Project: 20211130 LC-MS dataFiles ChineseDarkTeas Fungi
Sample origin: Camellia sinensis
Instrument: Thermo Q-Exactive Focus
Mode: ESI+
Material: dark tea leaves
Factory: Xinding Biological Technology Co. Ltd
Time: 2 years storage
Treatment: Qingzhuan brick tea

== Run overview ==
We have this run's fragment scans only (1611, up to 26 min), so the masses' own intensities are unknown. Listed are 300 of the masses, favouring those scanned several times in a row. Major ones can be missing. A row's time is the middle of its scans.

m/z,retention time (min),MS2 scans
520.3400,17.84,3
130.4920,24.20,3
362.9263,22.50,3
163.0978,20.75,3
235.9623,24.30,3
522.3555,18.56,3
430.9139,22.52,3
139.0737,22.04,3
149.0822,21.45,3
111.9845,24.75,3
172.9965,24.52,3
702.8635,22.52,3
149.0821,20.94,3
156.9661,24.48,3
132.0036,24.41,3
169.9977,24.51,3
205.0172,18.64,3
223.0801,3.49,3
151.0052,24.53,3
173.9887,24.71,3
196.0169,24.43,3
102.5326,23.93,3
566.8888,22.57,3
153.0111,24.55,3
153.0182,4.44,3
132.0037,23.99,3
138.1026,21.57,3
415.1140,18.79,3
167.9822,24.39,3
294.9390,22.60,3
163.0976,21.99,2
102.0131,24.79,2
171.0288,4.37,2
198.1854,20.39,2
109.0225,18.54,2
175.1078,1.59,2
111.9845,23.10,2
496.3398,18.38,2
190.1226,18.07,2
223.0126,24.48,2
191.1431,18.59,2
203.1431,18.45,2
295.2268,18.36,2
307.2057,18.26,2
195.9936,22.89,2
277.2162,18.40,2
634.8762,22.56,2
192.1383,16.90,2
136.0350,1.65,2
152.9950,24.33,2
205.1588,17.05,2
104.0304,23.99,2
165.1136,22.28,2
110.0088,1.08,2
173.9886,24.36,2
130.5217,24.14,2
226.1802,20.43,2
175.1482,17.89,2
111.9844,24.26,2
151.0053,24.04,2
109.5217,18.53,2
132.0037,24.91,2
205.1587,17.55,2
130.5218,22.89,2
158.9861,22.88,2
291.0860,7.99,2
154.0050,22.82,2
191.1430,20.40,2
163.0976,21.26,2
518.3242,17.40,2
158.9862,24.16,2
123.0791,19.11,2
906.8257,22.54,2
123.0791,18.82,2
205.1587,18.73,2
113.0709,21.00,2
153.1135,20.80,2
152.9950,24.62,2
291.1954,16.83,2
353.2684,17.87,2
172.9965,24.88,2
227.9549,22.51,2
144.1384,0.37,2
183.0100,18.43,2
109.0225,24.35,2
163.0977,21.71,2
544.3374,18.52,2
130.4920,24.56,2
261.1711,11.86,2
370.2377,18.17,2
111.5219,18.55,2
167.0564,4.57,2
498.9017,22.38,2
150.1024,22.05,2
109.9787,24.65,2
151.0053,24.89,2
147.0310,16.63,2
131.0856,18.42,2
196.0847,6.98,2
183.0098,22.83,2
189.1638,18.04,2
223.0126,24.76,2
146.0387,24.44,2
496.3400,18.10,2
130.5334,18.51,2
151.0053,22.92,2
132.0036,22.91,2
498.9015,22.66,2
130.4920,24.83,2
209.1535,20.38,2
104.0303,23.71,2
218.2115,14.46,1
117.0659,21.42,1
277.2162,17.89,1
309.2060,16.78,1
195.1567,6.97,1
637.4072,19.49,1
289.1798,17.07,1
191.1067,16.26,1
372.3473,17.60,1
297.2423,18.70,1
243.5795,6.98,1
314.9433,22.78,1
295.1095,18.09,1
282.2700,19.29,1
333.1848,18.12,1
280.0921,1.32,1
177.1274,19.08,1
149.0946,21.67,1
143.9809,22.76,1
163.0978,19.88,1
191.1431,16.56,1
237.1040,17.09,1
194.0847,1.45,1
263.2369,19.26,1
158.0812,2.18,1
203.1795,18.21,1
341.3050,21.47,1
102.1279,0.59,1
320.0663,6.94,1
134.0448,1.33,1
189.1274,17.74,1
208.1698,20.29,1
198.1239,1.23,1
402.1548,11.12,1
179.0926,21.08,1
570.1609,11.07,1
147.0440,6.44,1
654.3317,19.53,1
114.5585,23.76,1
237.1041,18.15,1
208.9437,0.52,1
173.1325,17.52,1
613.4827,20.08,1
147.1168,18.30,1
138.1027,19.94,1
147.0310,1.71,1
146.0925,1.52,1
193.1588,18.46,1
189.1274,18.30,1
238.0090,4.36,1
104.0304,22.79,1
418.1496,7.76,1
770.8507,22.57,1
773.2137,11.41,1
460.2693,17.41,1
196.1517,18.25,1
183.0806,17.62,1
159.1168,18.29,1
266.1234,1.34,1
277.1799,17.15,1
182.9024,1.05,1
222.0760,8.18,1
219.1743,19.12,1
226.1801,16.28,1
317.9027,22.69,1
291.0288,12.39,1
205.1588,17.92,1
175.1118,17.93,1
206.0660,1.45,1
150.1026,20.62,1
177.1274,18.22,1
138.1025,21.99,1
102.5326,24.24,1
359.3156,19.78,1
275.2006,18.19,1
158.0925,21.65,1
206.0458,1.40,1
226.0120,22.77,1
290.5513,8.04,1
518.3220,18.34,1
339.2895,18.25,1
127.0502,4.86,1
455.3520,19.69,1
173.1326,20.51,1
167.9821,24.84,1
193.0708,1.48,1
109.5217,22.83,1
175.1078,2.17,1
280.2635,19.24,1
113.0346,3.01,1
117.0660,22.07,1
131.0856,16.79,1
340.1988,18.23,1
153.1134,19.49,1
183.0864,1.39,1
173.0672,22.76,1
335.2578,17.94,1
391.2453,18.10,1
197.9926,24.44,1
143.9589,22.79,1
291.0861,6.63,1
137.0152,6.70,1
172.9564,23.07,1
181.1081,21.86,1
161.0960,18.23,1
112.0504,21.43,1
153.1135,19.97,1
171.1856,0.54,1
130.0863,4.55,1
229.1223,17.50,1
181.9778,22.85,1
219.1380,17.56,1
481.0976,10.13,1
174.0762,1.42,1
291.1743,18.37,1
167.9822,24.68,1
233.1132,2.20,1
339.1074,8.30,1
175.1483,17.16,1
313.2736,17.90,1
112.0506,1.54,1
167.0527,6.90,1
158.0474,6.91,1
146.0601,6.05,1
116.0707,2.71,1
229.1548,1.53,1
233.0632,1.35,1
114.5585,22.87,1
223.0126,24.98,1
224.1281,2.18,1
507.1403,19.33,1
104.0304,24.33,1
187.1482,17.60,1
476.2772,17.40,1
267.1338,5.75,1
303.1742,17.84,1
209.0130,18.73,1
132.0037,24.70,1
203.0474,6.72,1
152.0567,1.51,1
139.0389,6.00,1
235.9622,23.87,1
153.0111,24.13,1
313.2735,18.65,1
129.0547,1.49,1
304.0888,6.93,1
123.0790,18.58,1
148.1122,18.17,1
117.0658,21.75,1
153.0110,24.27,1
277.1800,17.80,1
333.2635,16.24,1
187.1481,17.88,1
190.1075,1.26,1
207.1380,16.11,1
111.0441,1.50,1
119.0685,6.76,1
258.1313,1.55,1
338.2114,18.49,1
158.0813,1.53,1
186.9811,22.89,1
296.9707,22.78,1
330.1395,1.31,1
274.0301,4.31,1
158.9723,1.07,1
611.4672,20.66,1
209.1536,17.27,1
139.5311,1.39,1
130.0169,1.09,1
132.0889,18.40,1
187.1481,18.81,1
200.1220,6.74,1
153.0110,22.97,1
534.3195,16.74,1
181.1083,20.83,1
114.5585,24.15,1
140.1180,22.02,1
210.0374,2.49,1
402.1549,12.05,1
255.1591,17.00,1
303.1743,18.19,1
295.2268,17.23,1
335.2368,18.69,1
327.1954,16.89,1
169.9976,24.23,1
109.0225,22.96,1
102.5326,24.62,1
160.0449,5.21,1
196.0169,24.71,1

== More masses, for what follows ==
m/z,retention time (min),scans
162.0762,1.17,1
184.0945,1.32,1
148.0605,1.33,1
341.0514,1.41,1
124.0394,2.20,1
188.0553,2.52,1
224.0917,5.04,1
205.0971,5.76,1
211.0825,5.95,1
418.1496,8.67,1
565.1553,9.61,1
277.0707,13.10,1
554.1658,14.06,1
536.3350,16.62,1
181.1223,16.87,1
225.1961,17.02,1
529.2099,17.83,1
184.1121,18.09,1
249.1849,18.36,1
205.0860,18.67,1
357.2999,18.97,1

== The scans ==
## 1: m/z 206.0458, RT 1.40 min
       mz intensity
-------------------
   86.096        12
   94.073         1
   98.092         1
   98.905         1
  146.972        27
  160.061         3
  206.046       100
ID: [M+Na]+ of C5H13NO4S, probably choline sulfate, C[N+](C)(C)CCOS(=O)(=O)[O-].
Ranked candidates for C5H13NO4S [M+Na]+: choline sulfate, C[N+](C)(C)CCOS(=O)(=O)[O-] 0.80; other 0.20
Assigned peaks: 206.046: C5H13NNaO4S+ precursor; 146.972: C2H4NaO4S+ loss of C3H9N; 86.096: C5H12N+

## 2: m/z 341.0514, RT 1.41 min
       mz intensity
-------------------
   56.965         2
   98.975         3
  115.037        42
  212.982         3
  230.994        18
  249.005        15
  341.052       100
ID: Tentatively O=S(=O)(O)CC1OC(OCC(O)CO)C(O)C(O)C1O or a related isomer (C9H18O10S, [M+Na]+). Class: Glycerolipids.
Assigned peaks: 341.052: C9H18NaO10S+ precursor; 249.005: C6H10NaO7S+ loss of C3H8O3; 115.037: C3H8NaO3+; 98.975: H3O4S+

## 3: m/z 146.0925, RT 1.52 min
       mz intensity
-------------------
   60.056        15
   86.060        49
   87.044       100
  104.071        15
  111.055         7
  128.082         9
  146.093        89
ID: C5H11N3O2, seen as [M+H]+. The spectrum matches 4-guanidinobutanoic acid, NC(N)=NCCCC(=O)O (MSI level 2).
Assigned peaks: 146.093: C5H12N3O2+ precursor; 128.082: C5H10N3O+ loss of H2O; 111.055: C5H7N2O+ loss of H2O + NH3; 104.071: C4H10NO2+ loss of CH2N2; 87.044: C4H7O2+ (piece *CCCC(=O)O); 86.060: C4H8NO+ loss of CH4N2O

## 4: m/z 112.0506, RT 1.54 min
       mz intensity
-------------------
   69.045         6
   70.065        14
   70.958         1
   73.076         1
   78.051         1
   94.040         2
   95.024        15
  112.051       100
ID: [M+H]+ of C4H5N3O, probably Cytosine, N=c1ccnc(O)[nH]1.
Ranked candidates for C4H5N3O [M+H]+: Cytosine, N=c1ccnc(O)[nH]1 0.82; other 0.18
Assigned peaks: 112.051: C4H6N3O+ precursor; 95.024: C4H3N2O+ loss of NH3; 94.040: C4H4N3+ loss of H2O; 69.045: C3H5N2+ loss of HNCO

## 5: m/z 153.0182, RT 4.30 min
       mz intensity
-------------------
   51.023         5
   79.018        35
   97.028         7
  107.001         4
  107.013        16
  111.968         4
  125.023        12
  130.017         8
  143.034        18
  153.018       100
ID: C7H6O5, seen as [M+H-H2O]+; assigned to Gallic acid, O=C(O)c1cc(O)c(O)c(O)c1.
Ranked candidates for C7H6O5 [M+H-H2O]+: Gallic acid, O=C(O)c1cc(O)c(O)c(O)c1 0.97; other 0.03
Assigned peaks: 153.018: C7H5O4+ precursor; 125.023: C6H5O3+ loss of CO; 97.028: C5H5O2+ loss of C2O2; 79.018: C5H3O+ loss of C2H2O3; 51.023: C4H3+

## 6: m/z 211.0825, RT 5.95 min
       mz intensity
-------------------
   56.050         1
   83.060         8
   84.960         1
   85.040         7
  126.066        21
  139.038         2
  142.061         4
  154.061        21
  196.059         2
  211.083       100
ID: Tentatively 1,3,7-trimethyluric acid, Cn1c(=O)c2c(nc(O)n2C)n(C)c1=O (C8H10N4O3, [M+H]+). Class: Imidazopyrimidines.
Ranked candidates for C8H10N4O3 [M+H]+: 1,3,7-trimethyluric acid, Cn1c(=O)c2c(nc(O)n2C)n(C)c1=O 0.52; 1,7,9-trimethyl-3H-purine-2,6,8-trione, Cn1c(=O)[nH]c2c(c1=O)n(C)c(=O)n2C 0.15; 1,3,9-trimethyluric acid, Cn1c(=O)c2[nH]c(=O)n(C)c2n(C)c1=O 0.11; other 0.22
Assigned peaks: 211.083: C8H11N4O3+ precursor; 154.061: C6H8N3O2+ loss of C2H3NO; 142.061: C5H8N3O2+ loss of C3H3NO; 126.066: C5H8N3O+ loss of C3H3NO2; 85.040: C3H5N2O+; 83.060: C4H7N2+; 56.050: C3H6N+

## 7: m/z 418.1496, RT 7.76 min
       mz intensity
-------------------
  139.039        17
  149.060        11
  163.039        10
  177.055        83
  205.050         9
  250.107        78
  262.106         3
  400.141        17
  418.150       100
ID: Tentative: N-ethyl-2-pyrrolidinone substituted flavan-3-ols (three hydroxy groups on B-ring) (C21H23NO8, [M+H]+), CCN1C(=O)CCC1c1c(O)cc(O)c2c1OC(c1cc(O)c(O)c(O)c1)C(O)C2, or a close isomer.
Assigned peaks: 418.150: C21H24NO8+ precursor; 250.107: C13H16NO4+; 205.050: C11H9O4+; 177.055: C10H9O3+; 163.039: C9H7O3+; 139.039: C7H7O3+

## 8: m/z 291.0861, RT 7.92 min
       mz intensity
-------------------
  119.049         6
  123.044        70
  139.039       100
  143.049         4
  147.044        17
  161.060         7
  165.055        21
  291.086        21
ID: Neutral formula C15H14O6 ([M+H]+); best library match epicatechin, SMILES Oc1cc(O)c2c(c1)OC(c1ccc(O)c(O)c1)C(O)C2. The isomer 3`,4,4`,5,7-Pentahydroxyflavan (Oc1cc(O)c2c(c1)OC(c1ccc(O)c(O)c1)CC2O) fits about as well.
Assigned peaks: 291.086: C15H15O6+ precursor; 165.055: C9H9O3+; 161.060: C10H9O2+; 147.044: C9H7O2+; 143.049: C10H7O+; 139.039: C7H7O3+; 123.044: C7H7O2+; 119.049: C8H7O+

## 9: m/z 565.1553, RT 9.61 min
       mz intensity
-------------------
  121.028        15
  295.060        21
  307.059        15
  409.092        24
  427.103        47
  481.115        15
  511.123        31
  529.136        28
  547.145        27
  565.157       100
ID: [M+H]+ of C26H28O14. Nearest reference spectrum Isoschaftoside, O=c1cc(-c2ccc(O)cc2)oc2c(C3OC(CO)C(O)C(O)C3O)c(O)c(C3OCC(O)C(O)C3O)c(O)c12; the fit is partial, so an isomer is as likely. Alternative with the same formula: Schaftoside (O=c1cc(-c2ccc(O)cc2)oc2c(C3OCC(O)C(O)C3O)c(O)c(C3OC(CO)C(O)C(O)C3O)c(O)c12).
Assigned peaks: 565.157: C26H29O14+ precursor; 547.145: C26H27O13+ loss of H2O; 529.136: C26H25O12+ loss of 2 H2O; 511.123: C26H23O11+ loss of 3 H2O; 481.115: C25H21O10+; 427.103: C22H19O9+

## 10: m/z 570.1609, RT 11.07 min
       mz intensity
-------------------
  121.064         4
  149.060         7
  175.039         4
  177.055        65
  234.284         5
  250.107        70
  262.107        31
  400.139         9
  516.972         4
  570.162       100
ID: [M+H]+ of C28H27NO12: Purines V-VIII gallate, CCN1C(=O)CCC1c1c(O)cc(O)c2c1OC(c1cc(O)c(O)c(O)c1)C(OC(=O)c1cc(O)c(O)c(O)c1)C2, or an isomer much like it.
Ranked candidates for C28H27NO12 [M+H]+: Purines V-VIII gallate, CCN1C(=O)CCC1c1c(O)cc(O)c2c1OC(c1cc(O)c(O)c(O)c1)C(OC(=O)c1cc(O)c(O)c(O)c1)C2 0.19; other 0.81
Assigned peaks: 570.162: C28H28NO12+ precursor; 400.139: C21H22NO7+; 262.107: C14H16NO4+; 250.107: C13H16NO4+; 177.055: C10H9O3+; 175.039: C10H7O3+; 149.060: C9H9O2+; 121.064: C8H9O+

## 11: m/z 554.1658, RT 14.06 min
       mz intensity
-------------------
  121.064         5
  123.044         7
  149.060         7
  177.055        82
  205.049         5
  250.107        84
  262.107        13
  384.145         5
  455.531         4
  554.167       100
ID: C28H27NO11, [M+H]+: Purines I-IV gallate or an isomer (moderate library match). c1(O)cc(C(=O)OC2Cc3c(O)cc(O)c(C4CCC(=O)N4CC)c3OC2c2ccc(O)c(O)c2)cc(O)c1O.
Assigned peaks: 554.167: C28H28NO11+ precursor; 384.145: C21H22NO6+; 250.107: C13H16NO4+; 205.049: C11H9O4+; 177.055: C10H9O3+; 123.044: C7H7O2+

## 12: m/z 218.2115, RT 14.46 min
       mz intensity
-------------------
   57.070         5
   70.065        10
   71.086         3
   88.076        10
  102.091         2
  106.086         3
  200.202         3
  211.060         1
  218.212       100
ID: Tentatively 2-[2-hydroxyethyl(octyl)amino]ethanol, CCCCCCCCN(CCO)CCO (C12H27NO2, [M+H]+).
Ranked candidates: 2-[2-hydroxyethyl(octyl)amino]ethanol, CCCCCCCCN(CCO)CCO as [M+H]+ 0.60; Dodecanoic acid, CCCCCCCCCCCC(=O)O as [M+NH4]+ 0.07; other 0.33
Assigned peaks: 218.212: C12H28NO2+ precursor; 200.202: C12H26NO+ loss of H2O; 106.086: C4H12NO2+; 102.091: C5H12NO+; 88.076: C4H10NO+; 71.086: C5H11+; 70.065: C4H8N+; 57.070: C4H9+

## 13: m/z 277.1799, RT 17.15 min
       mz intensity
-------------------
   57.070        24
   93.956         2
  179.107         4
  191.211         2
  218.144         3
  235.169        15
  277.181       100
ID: Tentatively (2,6-ditert-butyl-4-formylphenyl) acetate, CC(=O)Oc1c(C(C)(C)C)cc(C=O)cc1C(C)(C)C or a related isomer (C17H24O3, [M+H]+).
Ranked candidates for C17H24O3 [M+H]+: (2,6-ditert-butyl-4-formylphenyl) acetate, CC(=O)Oc1c(C(C)(C)C)cc(C=O)cc1C(C)(C)C 0.28; (2,4-ditert-butyl-6-formylphenyl) acetate, CC(=O)Oc1c(C=O)cc(C(C)(C)C)cc1C(C)(C)C 0.05; (3,6-ditert-butyl-2-formylphenyl) acetate, CC(=O)Oc1c(C(C)(C)C)ccc(C(C)(C)C)c1C=O 0.03; CC(=O)OC=C1C=C(C(C)(C)C)C(=O)C(C(C)(C)C)=C1 0.03; other 0.61
Assigned peaks: 277.181: C17H25O3+ precursor; 235.169: C15H23O2+ loss of C2H2O; 179.107: C11H15O2+ loss of C6H10O; 57.070: C4H9+

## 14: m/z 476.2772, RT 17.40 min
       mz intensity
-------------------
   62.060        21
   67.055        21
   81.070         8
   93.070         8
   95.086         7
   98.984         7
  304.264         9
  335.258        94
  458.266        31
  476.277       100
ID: LPE 18:3, C23H42NO7P, [M+H]+; lysophosphatidylethanolamine by its class-specific fragments. The chain is known only by its carbons and double bonds.
Assigned peaks: 476.277: C23H43NO7P+ precursor; 458.266: C23H41NO6P+ loss of H2O; 335.258: C21H35O3+; 304.264: C20H34NO+; 98.984: H4O4P+; 95.086: C7H11+; 93.070: C7H9+; 81.070: C6H9+; 67.055: C5H7+; 62.060: C2H8NO+

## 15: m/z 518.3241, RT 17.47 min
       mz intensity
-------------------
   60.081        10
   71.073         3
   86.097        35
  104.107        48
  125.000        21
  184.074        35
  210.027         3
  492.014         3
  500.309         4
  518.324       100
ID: Fragments are those of a lysophosphatidylcholine. Mass fits LPC 18:3, C26H48NO7P, as [M+H]+.
Assigned peaks: 518.324: C26H49NO7P+ precursor; 184.074: C5H15NO4P+; 125.000: C2H6O4P+; 104.107: C5H14NO+; 86.097: C5H12N+; 60.081: C3H10N+

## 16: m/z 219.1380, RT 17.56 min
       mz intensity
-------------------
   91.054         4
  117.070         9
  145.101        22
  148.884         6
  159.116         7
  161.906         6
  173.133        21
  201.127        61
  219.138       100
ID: Tentatively Pterosin B, Cc1cc2c(c(C)c1CCO)C(=O)C(C)C2 or a related isomer (C14H18O2, [M+H]+).
Ranked candidates for C14H18O2 [M+H]+: Pterosin B, Cc1cc2c(c(C)c1CCO)C(=O)C(C)C2 0.44; 5-ethyl-3-hydroxy-3,8-dimethyl-1,2-dihydroazulen-6-one, CCc1cc2c(c(C)cc1=O)CCC2(C)O 0.03; other 0.53
Assigned peaks: 219.138: C14H19O2+ precursor; 201.127: C14H17O+ loss of H2O; 173.133: C13H17+ loss of CH2O2; 159.116: C12H15+ loss of C2H4O2; 145.101: C11H13+ loss of C3H6O2; 117.070: C9H9+; 91.054: C7H7+

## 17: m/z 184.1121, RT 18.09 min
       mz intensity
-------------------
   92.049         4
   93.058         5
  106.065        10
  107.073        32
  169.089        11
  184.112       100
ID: Tentatively 4-methyl-N-phenylaniline, Cc1ccc(Nc2ccccc2)cc1 or a related isomer (C13H13N, [M+H]+).
Assigned peaks: 184.112: C13H14N+ precursor; 169.089: C12H11N+•; 107.073: C7H9N+•; 106.065: C7H8N+ loss of C6H6; 93.058: C6H7N+•; 92.049: C6H6N+ loss of C7H8

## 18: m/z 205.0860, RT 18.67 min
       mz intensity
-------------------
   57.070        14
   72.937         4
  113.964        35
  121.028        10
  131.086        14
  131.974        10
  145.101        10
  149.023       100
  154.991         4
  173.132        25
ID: [M+H-H2O]+ of C12H14O4, probably Monobutyl phthalate, CCCCOC(=O)c1ccccc1C(=O)O. Class: Benzene and substituted derivatives.
Ranked candidates for C12H14O4 [M+H-H2O]+: Monobutyl phthalate, CCCCOC(=O)c1ccccc1C(=O)O 0.71; other 0.29
Assigned peaks: 149.023: C8H5O3+ (piece *C(=O)c1ccccc1C(=O)O); 131.086: C10H11+ loss of C2H2O3; 121.028: C7H5O2+ (piece *c1ccccc1C(=O)O); 57.070: C4H9+ (piece *CCCC)

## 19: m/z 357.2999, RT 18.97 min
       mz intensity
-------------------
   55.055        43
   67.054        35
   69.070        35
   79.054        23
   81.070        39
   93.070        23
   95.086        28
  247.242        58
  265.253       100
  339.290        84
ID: Lipid MG 18:1 (C21H40O4, [M+H]+); chains and positions are not fixed.
Assigned peaks: 339.290: C21H39O3+ loss of H2O; 265.253: C18H33O+ loss of C3H8O3; 247.242: C18H31+; 95.086: C7H11+; 93.070: C7H9+; 81.070: C6H9+; 79.054: C6H7+; 69.070: C5H9+; 67.054: C5H7+; 55.055: C4H7+

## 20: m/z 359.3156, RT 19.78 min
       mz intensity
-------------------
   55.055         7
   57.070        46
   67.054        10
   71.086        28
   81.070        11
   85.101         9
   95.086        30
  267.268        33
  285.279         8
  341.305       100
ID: [M+H]+ of C21H42O4. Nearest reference: MG 18:0; the fit is partial.
Assigned peaks: 341.305: C21H41O3+ loss of H2O; 285.279: C18H37O2+ loss of C3H6O2; 267.268: C18H35O+ loss of C3H8O3; 95.086: C7H11+; 85.101: C6H13+; 81.070: C6H9+; 71.086: C5H11+; 67.054: C5H7+; 57.070: C4H9+; 55.055: C4H7+

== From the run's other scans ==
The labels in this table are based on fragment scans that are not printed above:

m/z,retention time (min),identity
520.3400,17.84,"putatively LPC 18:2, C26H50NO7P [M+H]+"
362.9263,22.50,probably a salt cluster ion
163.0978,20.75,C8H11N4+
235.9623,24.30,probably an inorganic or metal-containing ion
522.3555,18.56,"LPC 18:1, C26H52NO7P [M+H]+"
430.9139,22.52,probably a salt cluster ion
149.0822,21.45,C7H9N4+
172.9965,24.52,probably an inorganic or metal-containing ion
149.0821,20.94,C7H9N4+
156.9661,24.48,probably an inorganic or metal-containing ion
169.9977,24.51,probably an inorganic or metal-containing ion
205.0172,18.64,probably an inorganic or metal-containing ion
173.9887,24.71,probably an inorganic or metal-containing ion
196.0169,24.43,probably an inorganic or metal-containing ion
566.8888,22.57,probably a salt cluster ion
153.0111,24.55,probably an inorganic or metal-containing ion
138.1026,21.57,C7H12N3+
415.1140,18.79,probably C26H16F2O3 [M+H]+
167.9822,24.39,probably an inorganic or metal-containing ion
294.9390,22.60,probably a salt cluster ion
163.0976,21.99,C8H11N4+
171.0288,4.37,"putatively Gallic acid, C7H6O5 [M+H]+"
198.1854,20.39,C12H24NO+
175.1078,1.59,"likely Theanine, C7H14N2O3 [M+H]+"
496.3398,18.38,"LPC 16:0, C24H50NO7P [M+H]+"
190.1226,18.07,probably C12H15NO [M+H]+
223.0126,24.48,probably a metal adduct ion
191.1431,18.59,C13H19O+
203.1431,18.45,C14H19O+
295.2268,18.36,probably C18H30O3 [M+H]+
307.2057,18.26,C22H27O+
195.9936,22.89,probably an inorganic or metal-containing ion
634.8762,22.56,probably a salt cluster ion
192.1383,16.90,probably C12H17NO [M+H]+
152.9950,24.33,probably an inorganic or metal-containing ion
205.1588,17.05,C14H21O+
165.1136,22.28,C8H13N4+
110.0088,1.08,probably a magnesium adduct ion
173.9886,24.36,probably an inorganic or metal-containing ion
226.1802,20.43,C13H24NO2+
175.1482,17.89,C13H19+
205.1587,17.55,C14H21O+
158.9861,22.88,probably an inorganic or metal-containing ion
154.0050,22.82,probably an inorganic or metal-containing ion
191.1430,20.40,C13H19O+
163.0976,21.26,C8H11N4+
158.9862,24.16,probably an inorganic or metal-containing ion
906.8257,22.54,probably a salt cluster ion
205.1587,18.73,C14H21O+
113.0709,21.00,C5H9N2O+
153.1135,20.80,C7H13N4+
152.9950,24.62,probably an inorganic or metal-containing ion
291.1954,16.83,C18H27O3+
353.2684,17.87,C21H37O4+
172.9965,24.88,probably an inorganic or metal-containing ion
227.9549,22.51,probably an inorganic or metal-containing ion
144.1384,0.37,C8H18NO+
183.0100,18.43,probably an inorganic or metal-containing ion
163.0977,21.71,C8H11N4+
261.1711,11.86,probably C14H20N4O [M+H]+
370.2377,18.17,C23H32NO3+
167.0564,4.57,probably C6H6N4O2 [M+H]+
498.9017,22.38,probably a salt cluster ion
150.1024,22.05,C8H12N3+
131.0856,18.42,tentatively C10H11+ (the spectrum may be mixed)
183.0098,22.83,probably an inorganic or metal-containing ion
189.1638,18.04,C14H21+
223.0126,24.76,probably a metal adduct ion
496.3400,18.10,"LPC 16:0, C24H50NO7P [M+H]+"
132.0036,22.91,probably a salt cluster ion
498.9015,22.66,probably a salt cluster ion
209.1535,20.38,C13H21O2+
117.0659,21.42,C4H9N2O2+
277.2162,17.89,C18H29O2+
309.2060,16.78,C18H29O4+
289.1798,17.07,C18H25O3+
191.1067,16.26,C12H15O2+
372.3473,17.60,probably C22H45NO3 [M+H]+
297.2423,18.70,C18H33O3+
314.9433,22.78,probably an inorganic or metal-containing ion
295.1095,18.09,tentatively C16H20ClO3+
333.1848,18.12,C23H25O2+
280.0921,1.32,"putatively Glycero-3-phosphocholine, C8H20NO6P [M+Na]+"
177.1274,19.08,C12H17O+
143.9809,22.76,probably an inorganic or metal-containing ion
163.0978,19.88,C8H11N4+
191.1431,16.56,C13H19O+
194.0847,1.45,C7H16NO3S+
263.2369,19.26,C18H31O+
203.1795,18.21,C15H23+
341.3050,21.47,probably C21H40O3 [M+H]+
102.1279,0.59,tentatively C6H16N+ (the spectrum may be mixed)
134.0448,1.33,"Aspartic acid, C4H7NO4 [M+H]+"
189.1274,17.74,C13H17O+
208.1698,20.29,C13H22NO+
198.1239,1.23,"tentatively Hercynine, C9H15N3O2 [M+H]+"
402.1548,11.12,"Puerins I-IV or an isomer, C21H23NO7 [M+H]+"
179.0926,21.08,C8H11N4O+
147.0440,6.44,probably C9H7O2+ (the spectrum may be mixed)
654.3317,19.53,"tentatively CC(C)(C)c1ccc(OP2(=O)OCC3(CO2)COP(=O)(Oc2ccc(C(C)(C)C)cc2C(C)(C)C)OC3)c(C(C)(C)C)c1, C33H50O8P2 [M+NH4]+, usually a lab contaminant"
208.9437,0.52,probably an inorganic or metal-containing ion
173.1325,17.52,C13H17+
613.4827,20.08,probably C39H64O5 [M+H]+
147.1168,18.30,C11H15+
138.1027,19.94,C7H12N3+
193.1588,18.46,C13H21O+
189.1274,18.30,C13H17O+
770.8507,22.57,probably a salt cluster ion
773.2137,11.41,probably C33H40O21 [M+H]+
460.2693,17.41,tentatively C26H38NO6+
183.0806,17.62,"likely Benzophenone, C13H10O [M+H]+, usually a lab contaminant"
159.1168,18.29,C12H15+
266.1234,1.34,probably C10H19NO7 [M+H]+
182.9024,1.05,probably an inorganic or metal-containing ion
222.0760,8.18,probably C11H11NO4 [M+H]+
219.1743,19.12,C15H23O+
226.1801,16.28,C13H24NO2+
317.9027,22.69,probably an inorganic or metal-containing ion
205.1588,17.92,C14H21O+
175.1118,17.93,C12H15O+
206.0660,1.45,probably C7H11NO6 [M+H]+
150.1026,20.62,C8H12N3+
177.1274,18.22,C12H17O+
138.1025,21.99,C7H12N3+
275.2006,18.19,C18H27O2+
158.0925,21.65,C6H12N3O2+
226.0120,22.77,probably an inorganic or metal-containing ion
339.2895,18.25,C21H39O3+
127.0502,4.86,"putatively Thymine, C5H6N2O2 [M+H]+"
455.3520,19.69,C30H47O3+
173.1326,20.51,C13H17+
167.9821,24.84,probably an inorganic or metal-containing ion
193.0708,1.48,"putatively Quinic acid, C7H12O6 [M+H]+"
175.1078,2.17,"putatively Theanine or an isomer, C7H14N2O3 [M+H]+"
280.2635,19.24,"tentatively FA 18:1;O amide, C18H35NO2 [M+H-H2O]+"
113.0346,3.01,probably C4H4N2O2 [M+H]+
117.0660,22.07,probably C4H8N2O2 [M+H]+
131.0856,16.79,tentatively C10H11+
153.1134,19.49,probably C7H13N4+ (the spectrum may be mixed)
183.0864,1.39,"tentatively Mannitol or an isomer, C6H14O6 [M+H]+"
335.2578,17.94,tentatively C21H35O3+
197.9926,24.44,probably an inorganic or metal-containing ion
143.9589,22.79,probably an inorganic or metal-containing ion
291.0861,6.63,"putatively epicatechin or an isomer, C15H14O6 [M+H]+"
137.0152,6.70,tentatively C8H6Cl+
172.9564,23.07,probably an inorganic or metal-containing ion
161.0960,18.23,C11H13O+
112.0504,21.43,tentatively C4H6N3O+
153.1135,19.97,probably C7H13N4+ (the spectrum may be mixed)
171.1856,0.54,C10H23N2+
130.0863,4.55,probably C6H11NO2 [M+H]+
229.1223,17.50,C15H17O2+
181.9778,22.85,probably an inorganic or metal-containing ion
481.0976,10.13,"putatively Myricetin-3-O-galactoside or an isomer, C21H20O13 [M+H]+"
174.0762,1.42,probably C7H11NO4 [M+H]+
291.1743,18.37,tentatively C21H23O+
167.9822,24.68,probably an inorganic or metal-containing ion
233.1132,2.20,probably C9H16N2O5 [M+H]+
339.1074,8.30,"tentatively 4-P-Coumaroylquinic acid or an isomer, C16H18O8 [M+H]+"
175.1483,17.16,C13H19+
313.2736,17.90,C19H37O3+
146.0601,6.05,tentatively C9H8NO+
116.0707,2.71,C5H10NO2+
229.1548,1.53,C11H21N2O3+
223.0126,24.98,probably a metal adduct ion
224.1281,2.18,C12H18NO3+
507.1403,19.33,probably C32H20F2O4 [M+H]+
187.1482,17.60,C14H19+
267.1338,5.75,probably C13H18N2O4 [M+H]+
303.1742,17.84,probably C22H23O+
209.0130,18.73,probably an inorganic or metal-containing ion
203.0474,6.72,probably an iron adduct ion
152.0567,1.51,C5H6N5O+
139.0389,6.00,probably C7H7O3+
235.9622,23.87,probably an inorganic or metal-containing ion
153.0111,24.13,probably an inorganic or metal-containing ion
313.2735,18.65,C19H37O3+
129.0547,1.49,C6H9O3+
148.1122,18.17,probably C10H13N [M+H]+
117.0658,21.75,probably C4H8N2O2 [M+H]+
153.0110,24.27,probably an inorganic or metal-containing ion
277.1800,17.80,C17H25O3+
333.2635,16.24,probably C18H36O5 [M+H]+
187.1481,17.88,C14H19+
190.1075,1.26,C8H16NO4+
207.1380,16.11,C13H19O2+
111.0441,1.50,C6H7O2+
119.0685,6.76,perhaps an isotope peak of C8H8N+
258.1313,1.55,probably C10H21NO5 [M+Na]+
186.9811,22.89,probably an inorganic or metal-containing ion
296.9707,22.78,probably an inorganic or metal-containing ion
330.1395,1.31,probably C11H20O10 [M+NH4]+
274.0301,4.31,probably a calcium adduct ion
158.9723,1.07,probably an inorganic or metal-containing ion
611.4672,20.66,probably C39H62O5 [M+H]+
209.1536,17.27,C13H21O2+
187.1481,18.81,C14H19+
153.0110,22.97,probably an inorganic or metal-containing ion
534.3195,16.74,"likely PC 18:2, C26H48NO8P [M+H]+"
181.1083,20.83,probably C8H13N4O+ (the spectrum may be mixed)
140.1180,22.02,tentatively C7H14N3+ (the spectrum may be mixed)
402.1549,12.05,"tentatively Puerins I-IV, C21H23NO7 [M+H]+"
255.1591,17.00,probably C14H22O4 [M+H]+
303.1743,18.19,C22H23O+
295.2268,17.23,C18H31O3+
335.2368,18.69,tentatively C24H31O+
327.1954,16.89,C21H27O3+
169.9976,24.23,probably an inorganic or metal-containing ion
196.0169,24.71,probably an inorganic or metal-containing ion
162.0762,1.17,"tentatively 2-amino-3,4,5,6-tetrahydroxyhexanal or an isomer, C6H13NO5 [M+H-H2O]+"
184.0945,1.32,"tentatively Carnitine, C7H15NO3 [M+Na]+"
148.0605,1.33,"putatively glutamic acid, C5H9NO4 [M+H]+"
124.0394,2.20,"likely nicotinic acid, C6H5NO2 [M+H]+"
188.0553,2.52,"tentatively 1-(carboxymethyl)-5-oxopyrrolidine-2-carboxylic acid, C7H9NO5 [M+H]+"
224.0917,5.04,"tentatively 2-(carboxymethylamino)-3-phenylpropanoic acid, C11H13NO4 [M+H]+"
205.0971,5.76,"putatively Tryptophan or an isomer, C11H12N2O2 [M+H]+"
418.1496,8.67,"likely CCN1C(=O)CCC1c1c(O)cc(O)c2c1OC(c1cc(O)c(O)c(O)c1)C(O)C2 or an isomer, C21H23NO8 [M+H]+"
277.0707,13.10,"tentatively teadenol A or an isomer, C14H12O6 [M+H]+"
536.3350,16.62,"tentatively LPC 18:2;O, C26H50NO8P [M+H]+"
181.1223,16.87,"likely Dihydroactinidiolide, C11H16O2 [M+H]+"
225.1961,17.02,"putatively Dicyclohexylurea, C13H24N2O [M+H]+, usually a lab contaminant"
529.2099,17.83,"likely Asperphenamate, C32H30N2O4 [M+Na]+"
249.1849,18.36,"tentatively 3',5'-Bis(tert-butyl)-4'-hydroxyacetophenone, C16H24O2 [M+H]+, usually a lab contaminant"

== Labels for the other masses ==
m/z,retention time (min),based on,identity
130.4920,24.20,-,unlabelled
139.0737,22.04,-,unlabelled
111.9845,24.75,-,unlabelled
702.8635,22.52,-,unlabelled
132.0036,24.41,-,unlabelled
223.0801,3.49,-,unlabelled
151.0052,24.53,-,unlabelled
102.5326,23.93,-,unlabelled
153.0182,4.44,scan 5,"Gallic acid, C7H6O5 [M+H-H2O]+"
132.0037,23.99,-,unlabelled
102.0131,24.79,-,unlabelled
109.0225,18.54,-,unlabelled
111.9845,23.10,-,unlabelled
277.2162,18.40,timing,probably [M+H-H2O]+ of the molecule that gives 295.2268 (C18H30O3)
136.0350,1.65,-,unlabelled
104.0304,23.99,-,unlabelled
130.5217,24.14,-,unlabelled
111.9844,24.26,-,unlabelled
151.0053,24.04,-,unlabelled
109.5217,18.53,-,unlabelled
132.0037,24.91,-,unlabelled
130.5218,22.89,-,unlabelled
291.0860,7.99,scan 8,"putatively epicatechin or an isomer, C15H14O6 [M+H]+"
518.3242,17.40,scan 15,"LPC 18:3, C26H48NO7P [M+H]+"
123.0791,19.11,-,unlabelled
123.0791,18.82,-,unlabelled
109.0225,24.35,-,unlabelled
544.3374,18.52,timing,probably [M+Na]+ of the molecule that gives 522.3555 (LPC 18:1)
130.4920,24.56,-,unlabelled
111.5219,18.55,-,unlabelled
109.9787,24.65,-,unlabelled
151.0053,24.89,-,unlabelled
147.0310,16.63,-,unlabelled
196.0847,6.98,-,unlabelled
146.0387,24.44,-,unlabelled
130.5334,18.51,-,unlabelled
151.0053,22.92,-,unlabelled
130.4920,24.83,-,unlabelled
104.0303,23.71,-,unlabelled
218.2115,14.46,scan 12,"tentatively 2-[2-hydroxyethyl(octyl)amino]ethanol, C12H27NO2 [M+H]+, usually a lab contaminant"
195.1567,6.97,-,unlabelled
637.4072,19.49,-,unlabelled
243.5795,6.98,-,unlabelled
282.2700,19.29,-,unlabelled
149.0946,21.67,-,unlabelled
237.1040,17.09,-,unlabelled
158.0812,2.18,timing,probably [M+H-NH3]+ of the molecule that gives 175.1078 (putatively Theanine or an isomer)
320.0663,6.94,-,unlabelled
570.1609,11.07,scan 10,"Purines V-VIII gallate or an isomer, C28H27NO12 [M+H]+"
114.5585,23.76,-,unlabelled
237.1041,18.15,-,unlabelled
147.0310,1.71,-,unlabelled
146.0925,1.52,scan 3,"putatively 4-guanidinobutanoic acid, C5H11N3O2 [M+H]+"
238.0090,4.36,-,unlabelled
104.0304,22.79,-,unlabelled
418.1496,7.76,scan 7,"tentatively N-ethyl-2-pyrrolidinone substituted flavan-3-ols (three hydroxy groups on B-ring) or an isomer, C21H23NO8 [M+H]+"
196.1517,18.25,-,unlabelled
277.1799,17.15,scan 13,"tentatively (2,6-ditert-butyl-4-formylphenyl) acetate or an isomer, C17H24O3 [M+H]+, usually a lab contaminant"
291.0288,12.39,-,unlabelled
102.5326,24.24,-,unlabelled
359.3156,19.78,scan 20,"tentatively MG 18:0 or an isomer, C21H42O4 [M+H]+"
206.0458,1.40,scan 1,"likely choline sulfate, C5H13NO4S [M+Na]+"
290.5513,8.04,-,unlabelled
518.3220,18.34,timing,probably [M+Na]+ of the molecule that gives 496.3398 (LPC 16:0)
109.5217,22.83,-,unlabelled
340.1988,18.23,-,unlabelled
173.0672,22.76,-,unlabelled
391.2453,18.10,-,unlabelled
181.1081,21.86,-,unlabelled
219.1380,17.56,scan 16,"tentatively Pterosin B or an isomer, C14H18O2 [M+H]+"
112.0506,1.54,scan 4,"likely Cytosine, C4H5N3O [M+H]+"
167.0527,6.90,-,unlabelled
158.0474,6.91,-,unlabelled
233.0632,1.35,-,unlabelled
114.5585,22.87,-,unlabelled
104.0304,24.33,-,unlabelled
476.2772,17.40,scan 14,"LPE 18:3, C23H42NO7P [M+H]+"
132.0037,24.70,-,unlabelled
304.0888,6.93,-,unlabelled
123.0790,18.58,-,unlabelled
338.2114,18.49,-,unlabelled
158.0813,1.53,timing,probably [M+H-NH3]+ of the molecule that gives 175.1078 (likely Theanine)
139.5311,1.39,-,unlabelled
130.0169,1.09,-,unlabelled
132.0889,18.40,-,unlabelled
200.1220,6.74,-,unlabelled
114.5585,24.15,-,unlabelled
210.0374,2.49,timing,probably [M+Na]+ of the molecule that gives 188.0553 (C7H9NO5)
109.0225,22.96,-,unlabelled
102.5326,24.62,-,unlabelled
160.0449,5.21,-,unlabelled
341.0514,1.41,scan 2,"tentatively O=S(=O)(O)CC1OC(OCC(O)CO)C(O)C(O)C1O or an isomer, C9H18O10S [M+Na]+"
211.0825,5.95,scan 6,"tentatively 1,3,7-trimethyluric acid, C8H10N4O3 [M+H]+"
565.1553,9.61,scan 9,"tentatively Isoschaftoside or an isomer, C26H28O14 [M+H]+"
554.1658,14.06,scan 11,"tentatively Purines I-IV gallate or an isomer, C28H27NO11 [M+H]+"
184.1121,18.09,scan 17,"tentatively 4-methyl-N-phenylaniline or an isomer, C13H13N [M+H]+, usually a lab contaminant"
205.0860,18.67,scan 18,"likely Monobutyl phthalate, C12H14O4 [M+H-H2O]+, usually a lab contaminant"
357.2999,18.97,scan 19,"MG 18:1, C21H40O4 [M+H]+"

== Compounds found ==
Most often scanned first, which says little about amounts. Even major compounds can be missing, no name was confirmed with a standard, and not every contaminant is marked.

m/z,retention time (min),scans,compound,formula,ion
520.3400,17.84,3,putatively LPC 18:2,C26H50NO7P,[M+H]+
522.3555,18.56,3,LPC 18:1,C26H52NO7P,[M+H]+
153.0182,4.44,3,Gallic acid,C7H6O5,[M+H-H2O]+
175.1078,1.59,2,likely Theanine,C7H14N2O3,[M+H]+
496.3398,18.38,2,LPC 16:0,C24H50NO7P,[M+H]+
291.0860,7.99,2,putatively epicatechin or an isomer,C15H14O6,[M+H]+
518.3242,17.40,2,LPC 18:3,C26H48NO7P,[M+H]+
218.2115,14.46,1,"tentatively 2-[2-hydroxyethyl(octyl)amino]ethanol, usually a lab contaminant",C12H27NO2,[M+H]+
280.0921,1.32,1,putatively Glycero-3-phosphocholine,C8H20NO6P,[M+Na]+
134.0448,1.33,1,Aspartic acid,C4H7NO4,[M+H]+
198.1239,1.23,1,tentatively Hercynine,C9H15N3O2,[M+H]+
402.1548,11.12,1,Puerins I-IV or an isomer,C21H23NO7,[M+H]+
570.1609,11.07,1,Purines V-VIII gallate or an isomer,C28H27NO12,[M+H]+
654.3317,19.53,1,"tentatively CC(C)(C)c1ccc(OP2(=O)OCC3(CO2)COP(=O)(Oc2ccc(C(C)(C)C)cc2C(C)(C)C)OC3)c(C(C)(C)C)c1, usually a lab contaminant",C33H50O8P2,[M+NH4]+
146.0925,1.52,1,putatively 4-guanidinobutanoic acid,C5H11N3O2,[M+H]+
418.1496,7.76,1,tentatively N-ethyl-2-pyrrolidinone substituted flavan-3-ols (three hydroxy groups on B-ring) or an isomer,C21H23NO8,[M+H]+
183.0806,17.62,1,"likely Benzophenone, usually a lab contaminant",C13H10O,[M+H]+
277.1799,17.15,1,"tentatively (2,6-ditert-butyl-4-formylphenyl) acetate or an isomer, usually a lab contaminant",C17H24O3,[M+H]+
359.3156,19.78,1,tentatively MG 18:0 or an isomer,C21H42O4,[M+H]+
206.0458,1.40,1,likely choline sulfate,C5H13NO4S,[M+Na]+
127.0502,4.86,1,putatively Thymine,C5H6N2O2,[M+H]+
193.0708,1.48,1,putatively Quinic acid,C7H12O6,[M+H]+
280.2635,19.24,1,tentatively FA 18:1;O amide,C18H35NO2,[M+H-H2O]+
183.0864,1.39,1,tentatively Mannitol or an isomer,C6H14O6,[M+H]+
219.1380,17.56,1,tentatively Pterosin B or an isomer,C14H18O2,[M+H]+
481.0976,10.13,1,putatively Myricetin-3-O-galactoside or an isomer,C21H20O13,[M+H]+
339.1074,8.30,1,tentatively 4-P-Coumaroylquinic acid or an isomer,C16H18O8,[M+H]+
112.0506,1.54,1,likely Cytosine,C4H5N3O,[M+H]+
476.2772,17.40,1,LPE 18:3,C23H42NO7P,[M+H]+
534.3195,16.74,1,likely PC 18:2,C26H48NO8P,[M+H]+
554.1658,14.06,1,tentatively Purines I-IV gallate or an isomer,C28H27NO11,[M+H]+
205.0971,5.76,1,putatively Tryptophan or an isomer,C11H12N2O2,[M+H]+
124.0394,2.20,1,likely nicotinic acid,C6H5NO2,[M+H]+
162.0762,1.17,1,"tentatively 2-amino-3,4,5,6-tetrahydroxyhexanal or an isomer",C6H13NO5,[M+H-H2O]+
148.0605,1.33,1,putatively glutamic acid,C5H9NO4,[M+H]+
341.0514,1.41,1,tentatively O=S(=O)(O)CC1OC(OCC(O)CO)C(O)C(O)C1O or an isomer,C9H18O10S,[M+Na]+
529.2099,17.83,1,likely Asperphenamate,C32H30N2O4,[M+Na]+
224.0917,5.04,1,tentatively 2-(carboxymethylamino)-3-phenylpropanoic acid,C11H13NO4,[M+H]+
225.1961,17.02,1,"putatively Dicyclohexylurea, usually a lab contaminant",C13H24N2O,[M+H]+
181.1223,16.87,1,likely Dihydroactinidiolide,C11H16O2,[M+H]+
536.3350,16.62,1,tentatively LPC 18:2;O,C26H50NO8P,[M+H]+
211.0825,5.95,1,"tentatively 1,3,7-trimethyluric acid",C8H10N4O3,[M+H]+
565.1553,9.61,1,tentatively Isoschaftoside or an isomer,C26H28O14,[M+H]+
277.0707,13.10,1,tentatively teadenol A or an isomer,C14H12O6,[M+H]+
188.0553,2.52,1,tentatively 1-(carboxymethyl)-5-oxopyrrolidine-2-carboxylic acid,C7H9NO5,[M+H]+
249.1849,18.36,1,"tentatively 3',5'-Bis(tert-butyl)-4'-hydroxyacetophenone, usually a lab contaminant",C16H24O2,[M+H]+
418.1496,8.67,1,likely CCN1C(=O)CCC1c1c(O)cc(O)c2c1OC(c1cc(O)c(O)c(O)c1)C(O)C2 or an isomer,C21H23NO8,[M+H]+
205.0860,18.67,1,"likely Monobutyl phthalate, usually a lab contaminant",C12H14O4,[M+H-H2O]+
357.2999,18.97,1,MG 18:1,C21H40O4,[M+H]+
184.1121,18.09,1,"tentatively 4-methyl-N-phenylaniline or an isomer, usually a lab contaminant",C13H13N,[M+H]+
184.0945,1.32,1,tentatively Carnitine,C7H15NO3,[M+Na]+